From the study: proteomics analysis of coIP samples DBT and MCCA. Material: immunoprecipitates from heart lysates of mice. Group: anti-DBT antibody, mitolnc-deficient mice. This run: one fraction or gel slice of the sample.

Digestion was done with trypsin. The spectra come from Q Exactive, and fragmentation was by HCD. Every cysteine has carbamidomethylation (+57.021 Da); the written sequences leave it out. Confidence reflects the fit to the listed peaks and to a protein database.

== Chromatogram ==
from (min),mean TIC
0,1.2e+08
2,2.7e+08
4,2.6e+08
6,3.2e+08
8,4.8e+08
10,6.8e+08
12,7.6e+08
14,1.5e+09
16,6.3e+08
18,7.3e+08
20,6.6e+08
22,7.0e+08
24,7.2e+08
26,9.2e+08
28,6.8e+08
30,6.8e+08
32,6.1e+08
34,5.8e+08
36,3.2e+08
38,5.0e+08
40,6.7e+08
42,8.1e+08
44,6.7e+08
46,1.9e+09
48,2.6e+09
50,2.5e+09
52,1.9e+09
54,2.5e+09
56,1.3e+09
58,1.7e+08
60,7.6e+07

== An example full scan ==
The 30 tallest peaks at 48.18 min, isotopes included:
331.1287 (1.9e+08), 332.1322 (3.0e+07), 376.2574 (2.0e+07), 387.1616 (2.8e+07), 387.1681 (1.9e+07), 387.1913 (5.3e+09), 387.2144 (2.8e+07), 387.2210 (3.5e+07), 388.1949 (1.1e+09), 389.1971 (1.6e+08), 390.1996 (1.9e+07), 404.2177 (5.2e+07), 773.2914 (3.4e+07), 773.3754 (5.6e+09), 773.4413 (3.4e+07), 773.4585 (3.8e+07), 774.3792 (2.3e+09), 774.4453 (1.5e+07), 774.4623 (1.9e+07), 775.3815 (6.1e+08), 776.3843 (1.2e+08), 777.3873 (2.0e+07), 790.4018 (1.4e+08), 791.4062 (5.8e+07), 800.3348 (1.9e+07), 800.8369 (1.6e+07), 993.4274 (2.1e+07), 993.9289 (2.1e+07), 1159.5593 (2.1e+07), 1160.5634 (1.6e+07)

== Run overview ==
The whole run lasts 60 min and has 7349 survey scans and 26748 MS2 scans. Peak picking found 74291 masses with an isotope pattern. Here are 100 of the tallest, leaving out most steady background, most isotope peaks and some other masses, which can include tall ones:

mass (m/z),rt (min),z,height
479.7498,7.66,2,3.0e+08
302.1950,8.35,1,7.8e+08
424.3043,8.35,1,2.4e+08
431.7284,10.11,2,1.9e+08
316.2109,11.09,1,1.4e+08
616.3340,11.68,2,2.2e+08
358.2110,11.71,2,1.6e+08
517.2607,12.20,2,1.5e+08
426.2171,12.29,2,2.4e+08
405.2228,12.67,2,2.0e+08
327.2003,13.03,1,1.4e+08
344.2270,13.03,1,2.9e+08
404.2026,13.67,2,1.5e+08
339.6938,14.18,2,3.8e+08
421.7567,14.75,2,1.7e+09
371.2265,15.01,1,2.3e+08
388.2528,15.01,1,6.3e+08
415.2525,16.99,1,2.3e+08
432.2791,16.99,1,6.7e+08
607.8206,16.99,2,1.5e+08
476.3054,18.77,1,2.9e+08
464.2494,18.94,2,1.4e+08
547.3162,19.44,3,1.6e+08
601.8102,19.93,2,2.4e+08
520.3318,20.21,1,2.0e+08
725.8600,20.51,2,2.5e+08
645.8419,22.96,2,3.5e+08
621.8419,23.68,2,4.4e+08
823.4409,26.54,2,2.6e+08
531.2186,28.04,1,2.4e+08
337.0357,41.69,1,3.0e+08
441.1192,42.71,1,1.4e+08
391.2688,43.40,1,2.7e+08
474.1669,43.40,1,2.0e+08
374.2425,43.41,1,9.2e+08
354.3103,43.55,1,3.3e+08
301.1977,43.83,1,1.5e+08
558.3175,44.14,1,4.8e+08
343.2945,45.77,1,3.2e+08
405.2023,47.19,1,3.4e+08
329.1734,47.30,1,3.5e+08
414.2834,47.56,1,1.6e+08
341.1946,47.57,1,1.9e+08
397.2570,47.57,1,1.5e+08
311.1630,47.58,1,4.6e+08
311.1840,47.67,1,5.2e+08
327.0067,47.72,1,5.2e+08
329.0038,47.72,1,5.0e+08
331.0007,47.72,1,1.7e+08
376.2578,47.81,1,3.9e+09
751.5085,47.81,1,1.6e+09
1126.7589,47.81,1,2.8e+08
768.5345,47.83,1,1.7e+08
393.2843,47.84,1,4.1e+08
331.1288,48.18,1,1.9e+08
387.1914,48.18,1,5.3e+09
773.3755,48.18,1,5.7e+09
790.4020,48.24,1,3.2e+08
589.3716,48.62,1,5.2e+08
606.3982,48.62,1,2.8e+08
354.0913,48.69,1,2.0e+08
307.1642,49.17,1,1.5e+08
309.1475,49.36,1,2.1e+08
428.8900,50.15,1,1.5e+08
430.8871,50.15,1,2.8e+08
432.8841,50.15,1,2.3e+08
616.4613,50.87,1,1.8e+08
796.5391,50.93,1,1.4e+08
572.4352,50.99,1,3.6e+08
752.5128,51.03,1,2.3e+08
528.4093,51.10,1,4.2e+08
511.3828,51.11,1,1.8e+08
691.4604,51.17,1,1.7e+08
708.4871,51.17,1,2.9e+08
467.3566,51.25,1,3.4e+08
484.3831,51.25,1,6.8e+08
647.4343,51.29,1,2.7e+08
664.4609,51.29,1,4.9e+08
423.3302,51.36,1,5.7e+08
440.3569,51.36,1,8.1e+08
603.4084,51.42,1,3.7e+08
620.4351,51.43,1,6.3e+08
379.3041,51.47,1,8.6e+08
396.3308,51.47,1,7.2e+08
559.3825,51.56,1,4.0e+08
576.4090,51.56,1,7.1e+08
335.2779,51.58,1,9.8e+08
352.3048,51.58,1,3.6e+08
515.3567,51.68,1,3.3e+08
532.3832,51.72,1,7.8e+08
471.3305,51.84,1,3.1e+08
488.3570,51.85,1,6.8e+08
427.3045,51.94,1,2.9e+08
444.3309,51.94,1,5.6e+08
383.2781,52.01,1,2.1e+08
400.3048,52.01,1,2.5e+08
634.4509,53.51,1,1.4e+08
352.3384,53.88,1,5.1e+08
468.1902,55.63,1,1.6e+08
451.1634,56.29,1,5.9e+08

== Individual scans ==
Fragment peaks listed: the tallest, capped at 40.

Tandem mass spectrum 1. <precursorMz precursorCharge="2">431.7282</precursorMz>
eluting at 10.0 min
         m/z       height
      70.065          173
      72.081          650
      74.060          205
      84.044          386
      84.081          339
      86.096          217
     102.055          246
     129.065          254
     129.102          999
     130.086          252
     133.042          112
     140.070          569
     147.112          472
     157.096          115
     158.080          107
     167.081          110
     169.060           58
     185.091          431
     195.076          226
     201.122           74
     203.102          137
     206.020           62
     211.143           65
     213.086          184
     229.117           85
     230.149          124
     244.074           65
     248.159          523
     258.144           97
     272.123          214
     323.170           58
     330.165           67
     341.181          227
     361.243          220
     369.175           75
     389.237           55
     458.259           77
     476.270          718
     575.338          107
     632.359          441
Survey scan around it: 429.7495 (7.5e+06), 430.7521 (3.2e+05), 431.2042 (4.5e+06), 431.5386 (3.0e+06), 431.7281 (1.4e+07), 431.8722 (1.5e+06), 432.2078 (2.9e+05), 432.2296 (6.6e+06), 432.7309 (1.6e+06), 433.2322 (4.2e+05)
Call: ETGVDLTK
Posterior probability: 0.99
Close rivals: nothing close
Interpreted peaks:
  147.112 y1
  248.159 y2
  361.243 y3
  476.270 y4
  575.338 y5
  632.359 y6
  129.102 y1-H2O
  130.086 y1-NH3
  230.149 y2-H2O
  458.259 y4-H2O
  213.086 b2-H2O
  369.175 b4-H2O
  102.055 a1
  203.102 a2
  157.096 int. GV
  201.122 int. DL-CO
  229.117 int. DL
  258.144 int. TGV
  272.123 int. GVD
  330.165 int. DLT
  72.081 immonium V
  74.060 immonium T
  84.044 immonium E-H2O
  84.081 immonium K-NH3
  86.096 immonium L/I

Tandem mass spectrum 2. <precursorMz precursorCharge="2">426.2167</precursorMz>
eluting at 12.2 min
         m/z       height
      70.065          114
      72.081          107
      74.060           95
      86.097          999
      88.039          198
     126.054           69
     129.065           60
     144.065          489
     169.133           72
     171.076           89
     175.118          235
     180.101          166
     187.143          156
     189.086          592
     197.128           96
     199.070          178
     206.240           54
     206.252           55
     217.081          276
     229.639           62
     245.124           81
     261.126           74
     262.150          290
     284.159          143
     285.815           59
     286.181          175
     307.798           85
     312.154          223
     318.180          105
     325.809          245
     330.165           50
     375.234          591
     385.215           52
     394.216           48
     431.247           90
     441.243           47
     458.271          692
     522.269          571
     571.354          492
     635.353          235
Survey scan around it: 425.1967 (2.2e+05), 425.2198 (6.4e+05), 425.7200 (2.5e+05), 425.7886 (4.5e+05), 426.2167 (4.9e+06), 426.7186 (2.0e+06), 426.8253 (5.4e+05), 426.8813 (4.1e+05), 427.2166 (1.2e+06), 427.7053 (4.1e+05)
Call: DTLM(+15.99)ISR
Posterior probability: 0.99
Close rivals: nothing close
Interpreted peaks:
  175.118 y1
  262.150 y2
  375.234 y3
  522.269 y4
  635.353 y5
  318.180 y5++
  217.081 b2
  330.165 b3
  245.124 y2-NH3
  458.271 y4-CH4SO
  571.354 y5-CH4SO
  286.181 y5-CH4SO++
  199.070 b2-H2O
  312.154 b3-H2O
  88.039 a1
  189.086 a2
  394.216 p-CH4SO++
  261.126 int. LM(+15.99)
  74.060 immonium T
  86.097 immonium L/I

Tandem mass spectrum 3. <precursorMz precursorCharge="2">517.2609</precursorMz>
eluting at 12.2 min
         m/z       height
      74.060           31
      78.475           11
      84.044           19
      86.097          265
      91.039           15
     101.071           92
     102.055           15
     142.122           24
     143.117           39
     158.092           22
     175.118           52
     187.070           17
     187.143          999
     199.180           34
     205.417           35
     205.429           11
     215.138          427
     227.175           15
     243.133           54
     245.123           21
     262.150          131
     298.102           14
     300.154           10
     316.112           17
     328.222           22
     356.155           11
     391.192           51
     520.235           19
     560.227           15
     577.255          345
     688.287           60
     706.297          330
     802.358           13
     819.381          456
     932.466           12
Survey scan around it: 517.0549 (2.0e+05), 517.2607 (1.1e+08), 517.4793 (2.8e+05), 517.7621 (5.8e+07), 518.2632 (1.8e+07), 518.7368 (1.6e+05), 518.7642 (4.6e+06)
Call: TLLEGEESR
Posterior probability: 0.99
Close rivals: nothing close
Interpreted peaks:
  175.118 y1
  262.150 y2
  391.192 y3
  520.235 y4
  577.255 y5
  706.297 y6
  819.381 y7
  932.466 y8
  215.138 b2
  328.222 b3
  158.092 y1-NH3
  245.123 y2-NH3
  560.227 y5-NH3
  688.287 y6-H2O
  802.358 y7-NH3
  74.060 a1
  187.143 a2
  187.070 int. EG
  199.180 int. LL-CO
  227.175 int. LL
  243.133 int. LE
  298.102 int. EGE-H2O
  300.154 int. LEG
  316.112 int. EGE
  84.044 immonium E-H2O
  86.097 immonium L/I
  102.055 immonium E

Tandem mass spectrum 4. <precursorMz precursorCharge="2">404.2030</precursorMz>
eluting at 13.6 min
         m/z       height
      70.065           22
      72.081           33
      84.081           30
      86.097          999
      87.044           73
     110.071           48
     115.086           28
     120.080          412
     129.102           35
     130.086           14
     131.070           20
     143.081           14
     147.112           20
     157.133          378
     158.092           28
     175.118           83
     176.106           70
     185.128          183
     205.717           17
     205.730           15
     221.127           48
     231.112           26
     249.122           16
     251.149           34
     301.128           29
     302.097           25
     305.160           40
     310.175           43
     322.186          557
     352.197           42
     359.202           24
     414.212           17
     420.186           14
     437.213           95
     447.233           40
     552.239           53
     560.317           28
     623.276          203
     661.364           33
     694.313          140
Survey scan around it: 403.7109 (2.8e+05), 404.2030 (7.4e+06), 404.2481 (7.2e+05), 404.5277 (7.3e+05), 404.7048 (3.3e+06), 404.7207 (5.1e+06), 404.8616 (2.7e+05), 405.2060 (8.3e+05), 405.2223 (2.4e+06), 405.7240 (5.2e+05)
Call: LAADDFR
Posterior probability: 0.99
Close rivals: nothing close
Interpreted peaks:
  175.118 y1
  322.186 y2
  437.213 y3
  552.239 y4
  623.276 y5
  694.313 y6
  185.128 b2
  158.092 y1-NH3
  305.160 y2-NH3
  420.186 y3-NH3
  157.133 a2
  115.086 int. AA-CO
  143.081 int. AA
  302.097 int. ADD
  86.097 immonium L/I
  120.080 immonium F

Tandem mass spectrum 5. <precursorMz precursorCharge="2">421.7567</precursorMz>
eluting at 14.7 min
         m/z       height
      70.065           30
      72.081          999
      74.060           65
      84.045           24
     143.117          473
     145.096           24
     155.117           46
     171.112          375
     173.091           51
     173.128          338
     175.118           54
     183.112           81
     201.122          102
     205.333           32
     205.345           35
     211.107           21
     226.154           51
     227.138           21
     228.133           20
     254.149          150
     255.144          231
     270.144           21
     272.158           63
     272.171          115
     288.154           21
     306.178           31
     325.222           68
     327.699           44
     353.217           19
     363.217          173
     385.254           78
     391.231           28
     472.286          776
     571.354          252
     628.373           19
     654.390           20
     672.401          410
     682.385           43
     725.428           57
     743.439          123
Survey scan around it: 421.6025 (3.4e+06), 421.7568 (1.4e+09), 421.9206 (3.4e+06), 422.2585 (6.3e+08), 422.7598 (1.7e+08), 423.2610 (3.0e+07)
Call: VATVSLPR
Posterior probability: 0.99
Close rivals: nothing close
Interpreted peaks:
  175.118 y1
  272.171 y2
  385.254 y3
  472.286 y4
  672.401 y6
  743.439 y7
  171.112 b2
  272.158 b3
  255.144 y2-NH3
  228.133 y4-NH3++
  654.390 y6-H2O
  327.699 y6-H2O++
  725.428 y7-H2O
  363.217 y7-H2O++
  254.149 b3-H2O
  353.217 b4-H2O
  143.117 a2
  145.096 int. AT-CO
  173.091 int. AT
  173.128 int. TV-CO
  183.112 int. TV-H2O
  201.122 int. TV
  270.144 int. TVS-H2O
  288.154 int. TVS
  70.065 immonium P
  72.081 immonium V
  74.060 immonium T

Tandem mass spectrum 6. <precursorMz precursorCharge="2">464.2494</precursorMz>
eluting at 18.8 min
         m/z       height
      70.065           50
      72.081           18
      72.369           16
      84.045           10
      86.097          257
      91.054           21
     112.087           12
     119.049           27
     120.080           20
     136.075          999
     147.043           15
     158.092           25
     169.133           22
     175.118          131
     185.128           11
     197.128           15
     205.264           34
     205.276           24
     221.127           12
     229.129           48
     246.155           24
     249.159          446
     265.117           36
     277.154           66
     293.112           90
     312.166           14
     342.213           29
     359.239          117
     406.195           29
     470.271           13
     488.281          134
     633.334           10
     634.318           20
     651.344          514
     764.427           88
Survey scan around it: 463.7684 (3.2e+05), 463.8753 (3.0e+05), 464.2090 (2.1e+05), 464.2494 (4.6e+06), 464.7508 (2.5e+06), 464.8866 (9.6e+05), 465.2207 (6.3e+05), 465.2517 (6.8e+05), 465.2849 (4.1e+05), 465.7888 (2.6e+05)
Call: YLYEIAR
Posterior probability: 0.99
Close rivals: nothing close
Interpreted peaks:
  175.118 y1
  246.155 y2
  359.239 y3
  488.281 y4
  651.344 y5
  764.427 y6
  277.154 b2
  158.092 y1-NH3
  229.129 y2-NH3
  342.213 y3-NH3
  470.271 y4-H2O
  633.334 y5-H2O
  634.318 y5-NH3
  249.159 a2
  185.128 int. IA
  265.117 int. YE-CO
  293.112 int. YE
  406.195 int. LYE
  84.045 immonium E-H2O
  86.097 immonium L/I
  112.087 immonium R-NH3
  136.075 immonium Y

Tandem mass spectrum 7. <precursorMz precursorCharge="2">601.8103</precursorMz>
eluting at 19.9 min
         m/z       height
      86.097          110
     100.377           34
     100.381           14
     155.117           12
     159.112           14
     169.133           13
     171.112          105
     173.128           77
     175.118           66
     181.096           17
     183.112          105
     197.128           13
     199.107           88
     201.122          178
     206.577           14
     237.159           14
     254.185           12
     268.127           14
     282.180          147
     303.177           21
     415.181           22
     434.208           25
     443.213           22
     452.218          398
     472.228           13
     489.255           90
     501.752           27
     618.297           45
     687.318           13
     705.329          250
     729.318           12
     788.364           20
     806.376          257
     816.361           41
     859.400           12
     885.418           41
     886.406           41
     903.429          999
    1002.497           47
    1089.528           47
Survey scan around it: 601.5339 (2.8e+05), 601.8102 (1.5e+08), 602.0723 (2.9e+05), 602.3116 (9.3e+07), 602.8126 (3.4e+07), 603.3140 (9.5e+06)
Call: LSVPTSEWQR
Posterior probability: 0.99
Close rivals: nothing close
Interpreted peaks:
  175.118 y1
  303.177 y2
  489.255 y3
  618.297 y4
  705.329 y5
  806.376 y6
  903.429 y7
  452.218 y7++
  1002.497 y8
  501.752 y8++
  1089.528 y9
  201.122 b2
  472.228 y3-NH3
  687.318 y5-H2O
  788.364 y6-H2O
  885.418 y7-H2O
  886.406 y7-NH3
  443.213 y7-H2O++
  183.112 b2-H2O
  282.180 b3-H2O
  173.128 a2
  169.133 int. VP-CO
  171.112 int. PT-CO
  181.096 int. PT-H2O
  197.128 int. VP
  199.107 int. PT
  415.181 int. PTSE
  729.318 int. PTSEWQ
  86.097 immonium L/I

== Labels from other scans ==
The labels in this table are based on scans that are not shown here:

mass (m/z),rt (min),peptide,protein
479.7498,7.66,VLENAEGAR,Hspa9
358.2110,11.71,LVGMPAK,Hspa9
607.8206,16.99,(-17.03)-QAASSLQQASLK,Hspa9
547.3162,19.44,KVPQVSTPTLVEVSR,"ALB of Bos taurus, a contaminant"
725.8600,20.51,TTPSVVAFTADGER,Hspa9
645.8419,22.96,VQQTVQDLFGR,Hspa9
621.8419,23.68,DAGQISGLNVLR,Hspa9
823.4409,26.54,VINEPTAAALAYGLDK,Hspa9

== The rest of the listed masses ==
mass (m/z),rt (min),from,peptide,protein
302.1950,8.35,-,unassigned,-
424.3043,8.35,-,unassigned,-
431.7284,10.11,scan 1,ETGVDLTK,Hspa9
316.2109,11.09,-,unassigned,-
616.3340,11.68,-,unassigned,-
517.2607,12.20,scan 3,TLLEGEESR,"KRT1 of Homo sapiens (or a close relative), a contaminant"
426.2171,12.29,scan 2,DTLM(+15.99)ISR,-
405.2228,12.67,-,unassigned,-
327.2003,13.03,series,"probably an ethoxylated polymer, one of a series 44.026 Da apart in neutral mass",-
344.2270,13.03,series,"probably an ethoxylated polymer, one of a series 44.026 Da apart in neutral mass",-
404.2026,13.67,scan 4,LAADDFR,"KRT10 of Homo sapiens (or a close relative), a contaminant"
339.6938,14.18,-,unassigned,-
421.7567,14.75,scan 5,VATVSLPR,"Trypsin (P00761) of Sus scrofa, a contaminant"
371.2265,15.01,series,"probably an ethoxylated polymer, one of a series 44.026 Da apart in neutral mass",-
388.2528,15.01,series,"probably an ethoxylated polymer, one of a series 44.026 Da apart in neutral mass",-
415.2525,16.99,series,"probably an ethoxylated polymer, one of a series 44.026 Da apart in neutral mass",-
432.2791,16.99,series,"probably an ethoxylated polymer, one of a series 44.026 Da apart in neutral mass",-
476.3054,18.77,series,"probably an ethoxylated polymer, one of a series 44.026 Da apart in neutral mass",-
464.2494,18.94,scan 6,YLYEIAR,"ALB of Bos taurus, a contaminant"
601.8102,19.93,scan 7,LSVPTSEWQR,-
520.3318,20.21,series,"probably an ethoxylated polymer, one of a series 44.026 Da apart in neutral mass",-
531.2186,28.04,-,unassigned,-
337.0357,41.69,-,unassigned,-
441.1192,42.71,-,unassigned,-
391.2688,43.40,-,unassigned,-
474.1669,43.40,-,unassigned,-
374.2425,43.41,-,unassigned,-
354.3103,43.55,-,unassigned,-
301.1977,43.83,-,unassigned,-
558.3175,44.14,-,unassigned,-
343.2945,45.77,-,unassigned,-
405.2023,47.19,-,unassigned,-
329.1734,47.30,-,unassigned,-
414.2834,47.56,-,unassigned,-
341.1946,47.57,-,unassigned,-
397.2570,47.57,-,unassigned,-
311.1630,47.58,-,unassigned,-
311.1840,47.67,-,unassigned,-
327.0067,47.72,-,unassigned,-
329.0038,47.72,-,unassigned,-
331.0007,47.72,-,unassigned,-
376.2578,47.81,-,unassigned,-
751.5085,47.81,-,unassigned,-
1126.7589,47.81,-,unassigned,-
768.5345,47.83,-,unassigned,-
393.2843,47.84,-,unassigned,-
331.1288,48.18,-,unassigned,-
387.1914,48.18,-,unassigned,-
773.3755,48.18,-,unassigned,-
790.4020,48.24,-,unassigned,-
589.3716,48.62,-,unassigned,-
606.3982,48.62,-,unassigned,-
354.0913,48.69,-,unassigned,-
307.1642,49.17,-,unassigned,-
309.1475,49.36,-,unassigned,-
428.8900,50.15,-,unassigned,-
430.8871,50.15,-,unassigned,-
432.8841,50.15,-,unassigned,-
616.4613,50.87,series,"probably an ethoxylated polymer, one of a series 44.026 Da apart in neutral mass",-
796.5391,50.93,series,"probably an ethoxylated polymer, one of a series 44.026 Da apart in neutral mass",-
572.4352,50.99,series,"probably an ethoxylated polymer, one of a series 44.026 Da apart in neutral mass",-
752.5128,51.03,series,"probably an ethoxylated polymer, one of a series 44.026 Da apart in neutral mass",-
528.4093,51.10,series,"probably an ethoxylated polymer, one of a series 44.026 Da apart in neutral mass",-
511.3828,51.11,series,"probably an ethoxylated polymer, one of a series 44.026 Da apart in neutral mass",-
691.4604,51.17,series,"probably an ethoxylated polymer, one of a series 44.026 Da apart in neutral mass",-
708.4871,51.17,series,"probably an ethoxylated polymer, one of a series 44.026 Da apart in neutral mass",-
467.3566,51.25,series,"probably an ethoxylated polymer, one of a series 44.026 Da apart in neutral mass",-
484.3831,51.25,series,"probably an ethoxylated polymer, one of a series 44.026 Da apart in neutral mass",-
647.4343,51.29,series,"probably an ethoxylated polymer, one of a series 44.026 Da apart in neutral mass",-
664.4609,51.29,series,"probably an ethoxylated polymer, one of a series 44.026 Da apart in neutral mass",-
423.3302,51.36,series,"probably an ethoxylated polymer, one of a series 44.026 Da apart in neutral mass",-
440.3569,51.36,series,"probably an ethoxylated polymer, one of a series 44.026 Da apart in neutral mass",-
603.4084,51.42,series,"probably an ethoxylated polymer, one of a series 44.026 Da apart in neutral mass",-
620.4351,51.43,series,"probably an ethoxylated polymer, one of a series 44.026 Da apart in neutral mass",-
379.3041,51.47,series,"probably an ethoxylated polymer, one of a series 44.026 Da apart in neutral mass",-
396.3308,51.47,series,"probably an ethoxylated polymer, one of a series 44.026 Da apart in neutral mass",-
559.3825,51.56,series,"probably an ethoxylated polymer, one of a series 44.026 Da apart in neutral mass",-
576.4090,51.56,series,"probably an ethoxylated polymer, one of a series 44.026 Da apart in neutral mass",-
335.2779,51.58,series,"probably an ethoxylated polymer, one of a series 44.026 Da apart in neutral mass",-
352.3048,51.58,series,"probably an ethoxylated polymer, one of a series 44.026 Da apart in neutral mass",-
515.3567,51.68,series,"probably an ethoxylated polymer, one of a series 44.026 Da apart in neutral mass",-
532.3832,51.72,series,"probably an ethoxylated polymer, one of a series 44.026 Da apart in neutral mass",-
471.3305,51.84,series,"probably an ethoxylated polymer, one of a series 44.026 Da apart in neutral mass",-
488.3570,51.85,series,"probably an ethoxylated polymer, one of a series 44.026 Da apart in neutral mass",-
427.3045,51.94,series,"probably an ethoxylated polymer, one of a series 44.026 Da apart in neutral mass",-
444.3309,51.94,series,"probably an ethoxylated polymer, one of a series 44.026 Da apart in neutral mass",-
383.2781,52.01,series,"probably an ethoxylated polymer, one of a series 44.026 Da apart in neutral mass",-
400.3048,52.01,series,"probably an ethoxylated polymer, one of a series 44.026 Da apart in neutral mass",-
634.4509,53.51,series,"probably an ethoxylated polymer, one of a series 44.026 Da apart in neutral mass",-
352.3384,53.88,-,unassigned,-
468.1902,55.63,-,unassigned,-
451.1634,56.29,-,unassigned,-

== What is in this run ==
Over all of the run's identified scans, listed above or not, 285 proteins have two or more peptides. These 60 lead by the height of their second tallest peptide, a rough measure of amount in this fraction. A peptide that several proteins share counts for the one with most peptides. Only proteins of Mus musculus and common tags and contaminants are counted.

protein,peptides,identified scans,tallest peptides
"Stress-70 protein, mitochondrial (Hspa9, P38647)",79,448,4.4e+08 3.5e+08 3.0e+08
"Albumin (ALB, P02769, Bos taurus), a common contaminant",63,206,2.2e+08 2.1e+08 1.7e+08
"Keratin, type II cytoskeletal 1 (KRT1, P04264, Homo sapiens), a common contaminant",51,145,1.5e+08 1.3e+08 1.3e+08
"Keratin, type I cytoskeletal 10 (KRT10, P13645, Homo sapiens), a common contaminant",40,115,1.5e+08 1.0e+08 1.0e+08
"Sarcoplasmic/endoplasmic reticulum calcium ATPase 2 (Atp2a2, O55143)",61,197,8.6e+07 7.1e+07 6.7e+07
"Keratin, type II cytoskeletal 2 epidermal (KRT2, P35908, Homo sapiens), a common contaminant",40,83,9.0e+07 5.9e+07 5.2e+07
"Glycogen phosphorylase, muscle form (Pygm, Q9WUB3)",58,116,5.9e+07 5.5e+07 3.2e+07
"Lipoamide acyltransferase component of branched-chain alpha-keto acid dehydrogenase complex, mitochondrial (Dbt, P53395)",30,121,8.7e+07 4.9e+07 4.6e+07
"ADP/ATP translocase 1 (Slc25a4, P48962)",21,41,6.1e+07 3.8e+07 3.5e+07
"Trifunctional enzyme subunit alpha, mitochondrial (Hadha, Q8BMS1)",34,79,3.3e+07 3.1e+07 3.0e+07
"Heterogeneous nuclear ribonucleoprotein U (Hnrnpu, Q8VEK3)",34,60,3.4e+07 3.0e+07 2.1e+07
"Glycogen phosphorylase, brain form (Pygb, Q8CI94)",41,82,2.5e+07 2.5e+07 2.5e+07
"Keratin, type I cytoskeletal 9 (KRT9, P35527, Homo sapiens), a common contaminant",33,71,5.6e+07 2.5e+07 2.3e+07
"ATP synthase F(1) complex subunit alpha, mitochondrial (Atp5f1a, Q03265)",30,68,4.1e+07 2.5e+07 2.5e+07
"Trypsin (P00761, Sus scrofa), a common contaminant",8,57,1.7e+09 2.4e+07 1.4e+07
"Isocitrate dehydrogenase [NADP], mitochondrial (Idh2, P54071)",23,47,2.6e+07 2.4e+07 1.8e+07
"Immunoglobulin heavy constant mu (Ighm, P01872)",19,42,4.3e+07 2.4e+07 1.8e+07
"Carnitine O-palmitoyltransferase 1, muscle isoform (Cpt1b, Q924X2)",30,87,3.0e+07 2.3e+07 2.2e+07
"ATP-dependent 6-phosphofructokinase, muscle type (Pfkm, P47857)",33,74,3.0e+07 2.3e+07 1.8e+07
"Myosin-6 (Myh6, Q02566)",121,228,2.7e+07 2.2e+07 2.1e+07
"Heat shock cognate 71 kDa protein (Hspa8, P63017)",35,75,2.4e+07 2.2e+07 2.2e+07
"Endoplasmic reticulum chaperone BiP (Hspa5, P20029)",38,79,3.5e+07 1.9e+07 1.7e+07
"ATP synthase F(1) complex catalytic subunit beta, mitochondrial (Atp5f1b, P56480)",26,49,1.9e+07 1.7e+07 1.6e+07
"Heat shock protein 75 kDa, mitochondrial (Trap1, Q9CQN1)",39,70,2.0e+07 1.6e+07 1.5e+07
"Electrogenic aspartate/glutamate antiporter SLC25A13, mitochondrial (Slc25a13, Q9QXX4)",32,46,1.7e+07 1.4e+07 1.0e+07
"Actin, alpha cardiac muscle 1 (Actc1, P68033) (or a close relative)",18,32,2.0e+07 1.3e+07 1.2e+07
"MICOS complex subunit Mic60 (Immt, Q8CAQ8)",36,57,1.3e+07 1.2e+07 1.1e+07
"Heterogeneous nuclear ribonucleoprotein U-like protein 1 (Hnrnpul1, Q8VDM6)",28,47,1.3e+07 1.2e+07 8.7e+06
"Electrogenic aspartate/glutamate antiporter SLC25A12, mitochondrial (Slc25a12, Q8BH59)",30,43,1.4e+07 1.1e+07 7.5e+06
"Keratin, type I cytoskeletal 14 (KRT14, P02533, Homo sapiens), a common contaminant",20,32,1.2e+07 9.4e+06 7.9e+06
"Keratin, type II cytoskeletal 5 (KRT5, P13647, Homo sapiens), a common contaminant",24,30,1.1e+07 9.4e+06 8.1e+06
"3-ketoacyl-CoA thiolase, mitochondrial (Acaa2, Q8BWT1)",19,35,1.1e+07 9.3e+06 8.8e+06
"Medium-chain specific acyl-CoA dehydrogenase, mitochondrial (Acadm, P45952)",14,21,1.0e+07 9.2e+06 6.4e+06
"Aconitate hydratase, mitochondrial (Aco2, Q99KI0)",29,43,1.1e+07 8.6e+06 7.6e+06
"Dihydrolipoyl dehydrogenase, mitochondrial (Dld, O08749)",17,30,8.6e+06 8.4e+06 7.8e+06
"Glyceraldehyde-3-phosphate dehydrogenase (Gapdh, P16858)",12,23,1.4e+07 8.2e+06 4.1e+06
"Alpha-actinin-2 (Actn2, Q9JI91)",41,66,8.9e+06 7.8e+06 6.4e+06
"Very long-chain specific acyl-CoA dehydrogenase, mitochondrial (Acadvl, P50544)",30,45,9.5e+06 7.7e+06 6.0e+06
"Polyadenylate-binding protein (Pabpc4, Q6PHQ9)",30,46,1.4e+07 7.5e+06 7.3e+06
"RNA-binding protein EWS (Ewsr1, Q61545)",13,27,1.7e+07 7.5e+06 6.8e+06
"2-oxoisovalerate dehydrogenase subunit alpha, mitochondrial (Bckdha, P50136)",19,31,8.8e+06 7.3e+06 4.5e+06
"LIM domain-binding protein 3 (Ldb3, Q9JKS4)",22,38,7.8e+06 6.7e+06 6.5e+06
"Heat shock protein HSP 90-beta (Hsp90ab1, P11499)",25,30,6.9e+06 6.7e+06 6.1e+06
"Protein transport protein Sec23A (Sec23a, Q01405)",17,27,6.8e+06 6.6e+06 4.6e+06
"Heterogeneous nuclear ribonucleoprotein Q (Syncrip, Q7TMK9)",15,19,8.1e+06 6.6e+06 2.5e+06
"Interleukin enhancer-binding factor 3 (Ilf3, Q9Z1X4)",27,40,8.8e+06 6.1e+06 5.8e+06
"Glycogen [starch] synthase, muscle (Gys1, Q9Z1E4)",22,29,8.4e+06 6.1e+06 4.1e+06
"Hemoglobin subunit alpha (Hba, P01942)",6,8,7.6e+06 5.8e+06 2.8e+06
"NADH-ubiquinone oxidoreductase 75 kDa subunit, mitochondrial (Ndufs1, Q91VD9)",33,47,6.1e+06 5.6e+06 5.4e+06
"Methylcrotonoyl-CoA carboxylase subunit alpha, mitochondrial (Mccc1, Q99MR8)",28,39,6.6e+06 5.5e+06 4.5e+06
"Heterogeneous nuclear ribonucleoprotein Q (Hnrnpr, Q8VHM5)",11,13,2.5e+07 5.4e+06 4.1e+06
"trypsin (Try10, Q792Z1)",3,4,1.3e+07 5.4e+06 2.4e+06
"Long-chain-fatty-acid--CoA ligase 1 (Acsl1, P41216)",25,30,5.1e+06 4.9e+06 4.5e+06
"Sodium/potassium-transporting ATPase subunit alpha-1 (Atp1a1, Q8VDN2)",32,44,5.0e+06 4.8e+06 4.4e+06
"Hemoglobin subunit beta-2 (Hbb-b2, P02089) (or a close relative)",5,7,5.5e+06 4.3e+06 2.7e+06
"Transthyretin (TTR, O46375, Bos taurus), a common contaminant",7,9,9.1e+06 4.2e+06 3.5e+06
"Polyadenylate-binding protein 1 (Pabpc1, P29341)",17,21,4.3e+06 3.9e+06 3.6e+06
"Trifunctional enzyme subunit beta, mitochondrial (Hadhb, Q99JY0)",11,17,5.0e+06 3.8e+06 3.2e+06
"ATP synthase F(1) complex subunit gamma, mitochondrial (Atp5f1c, Q91VR2)",6,9,4.1e+06 3.8e+06 2.9e+06
"Sarcalumenin (Srl, Q7TQ48)",12,18,3.8e+06 3.7e+06 3.3e+06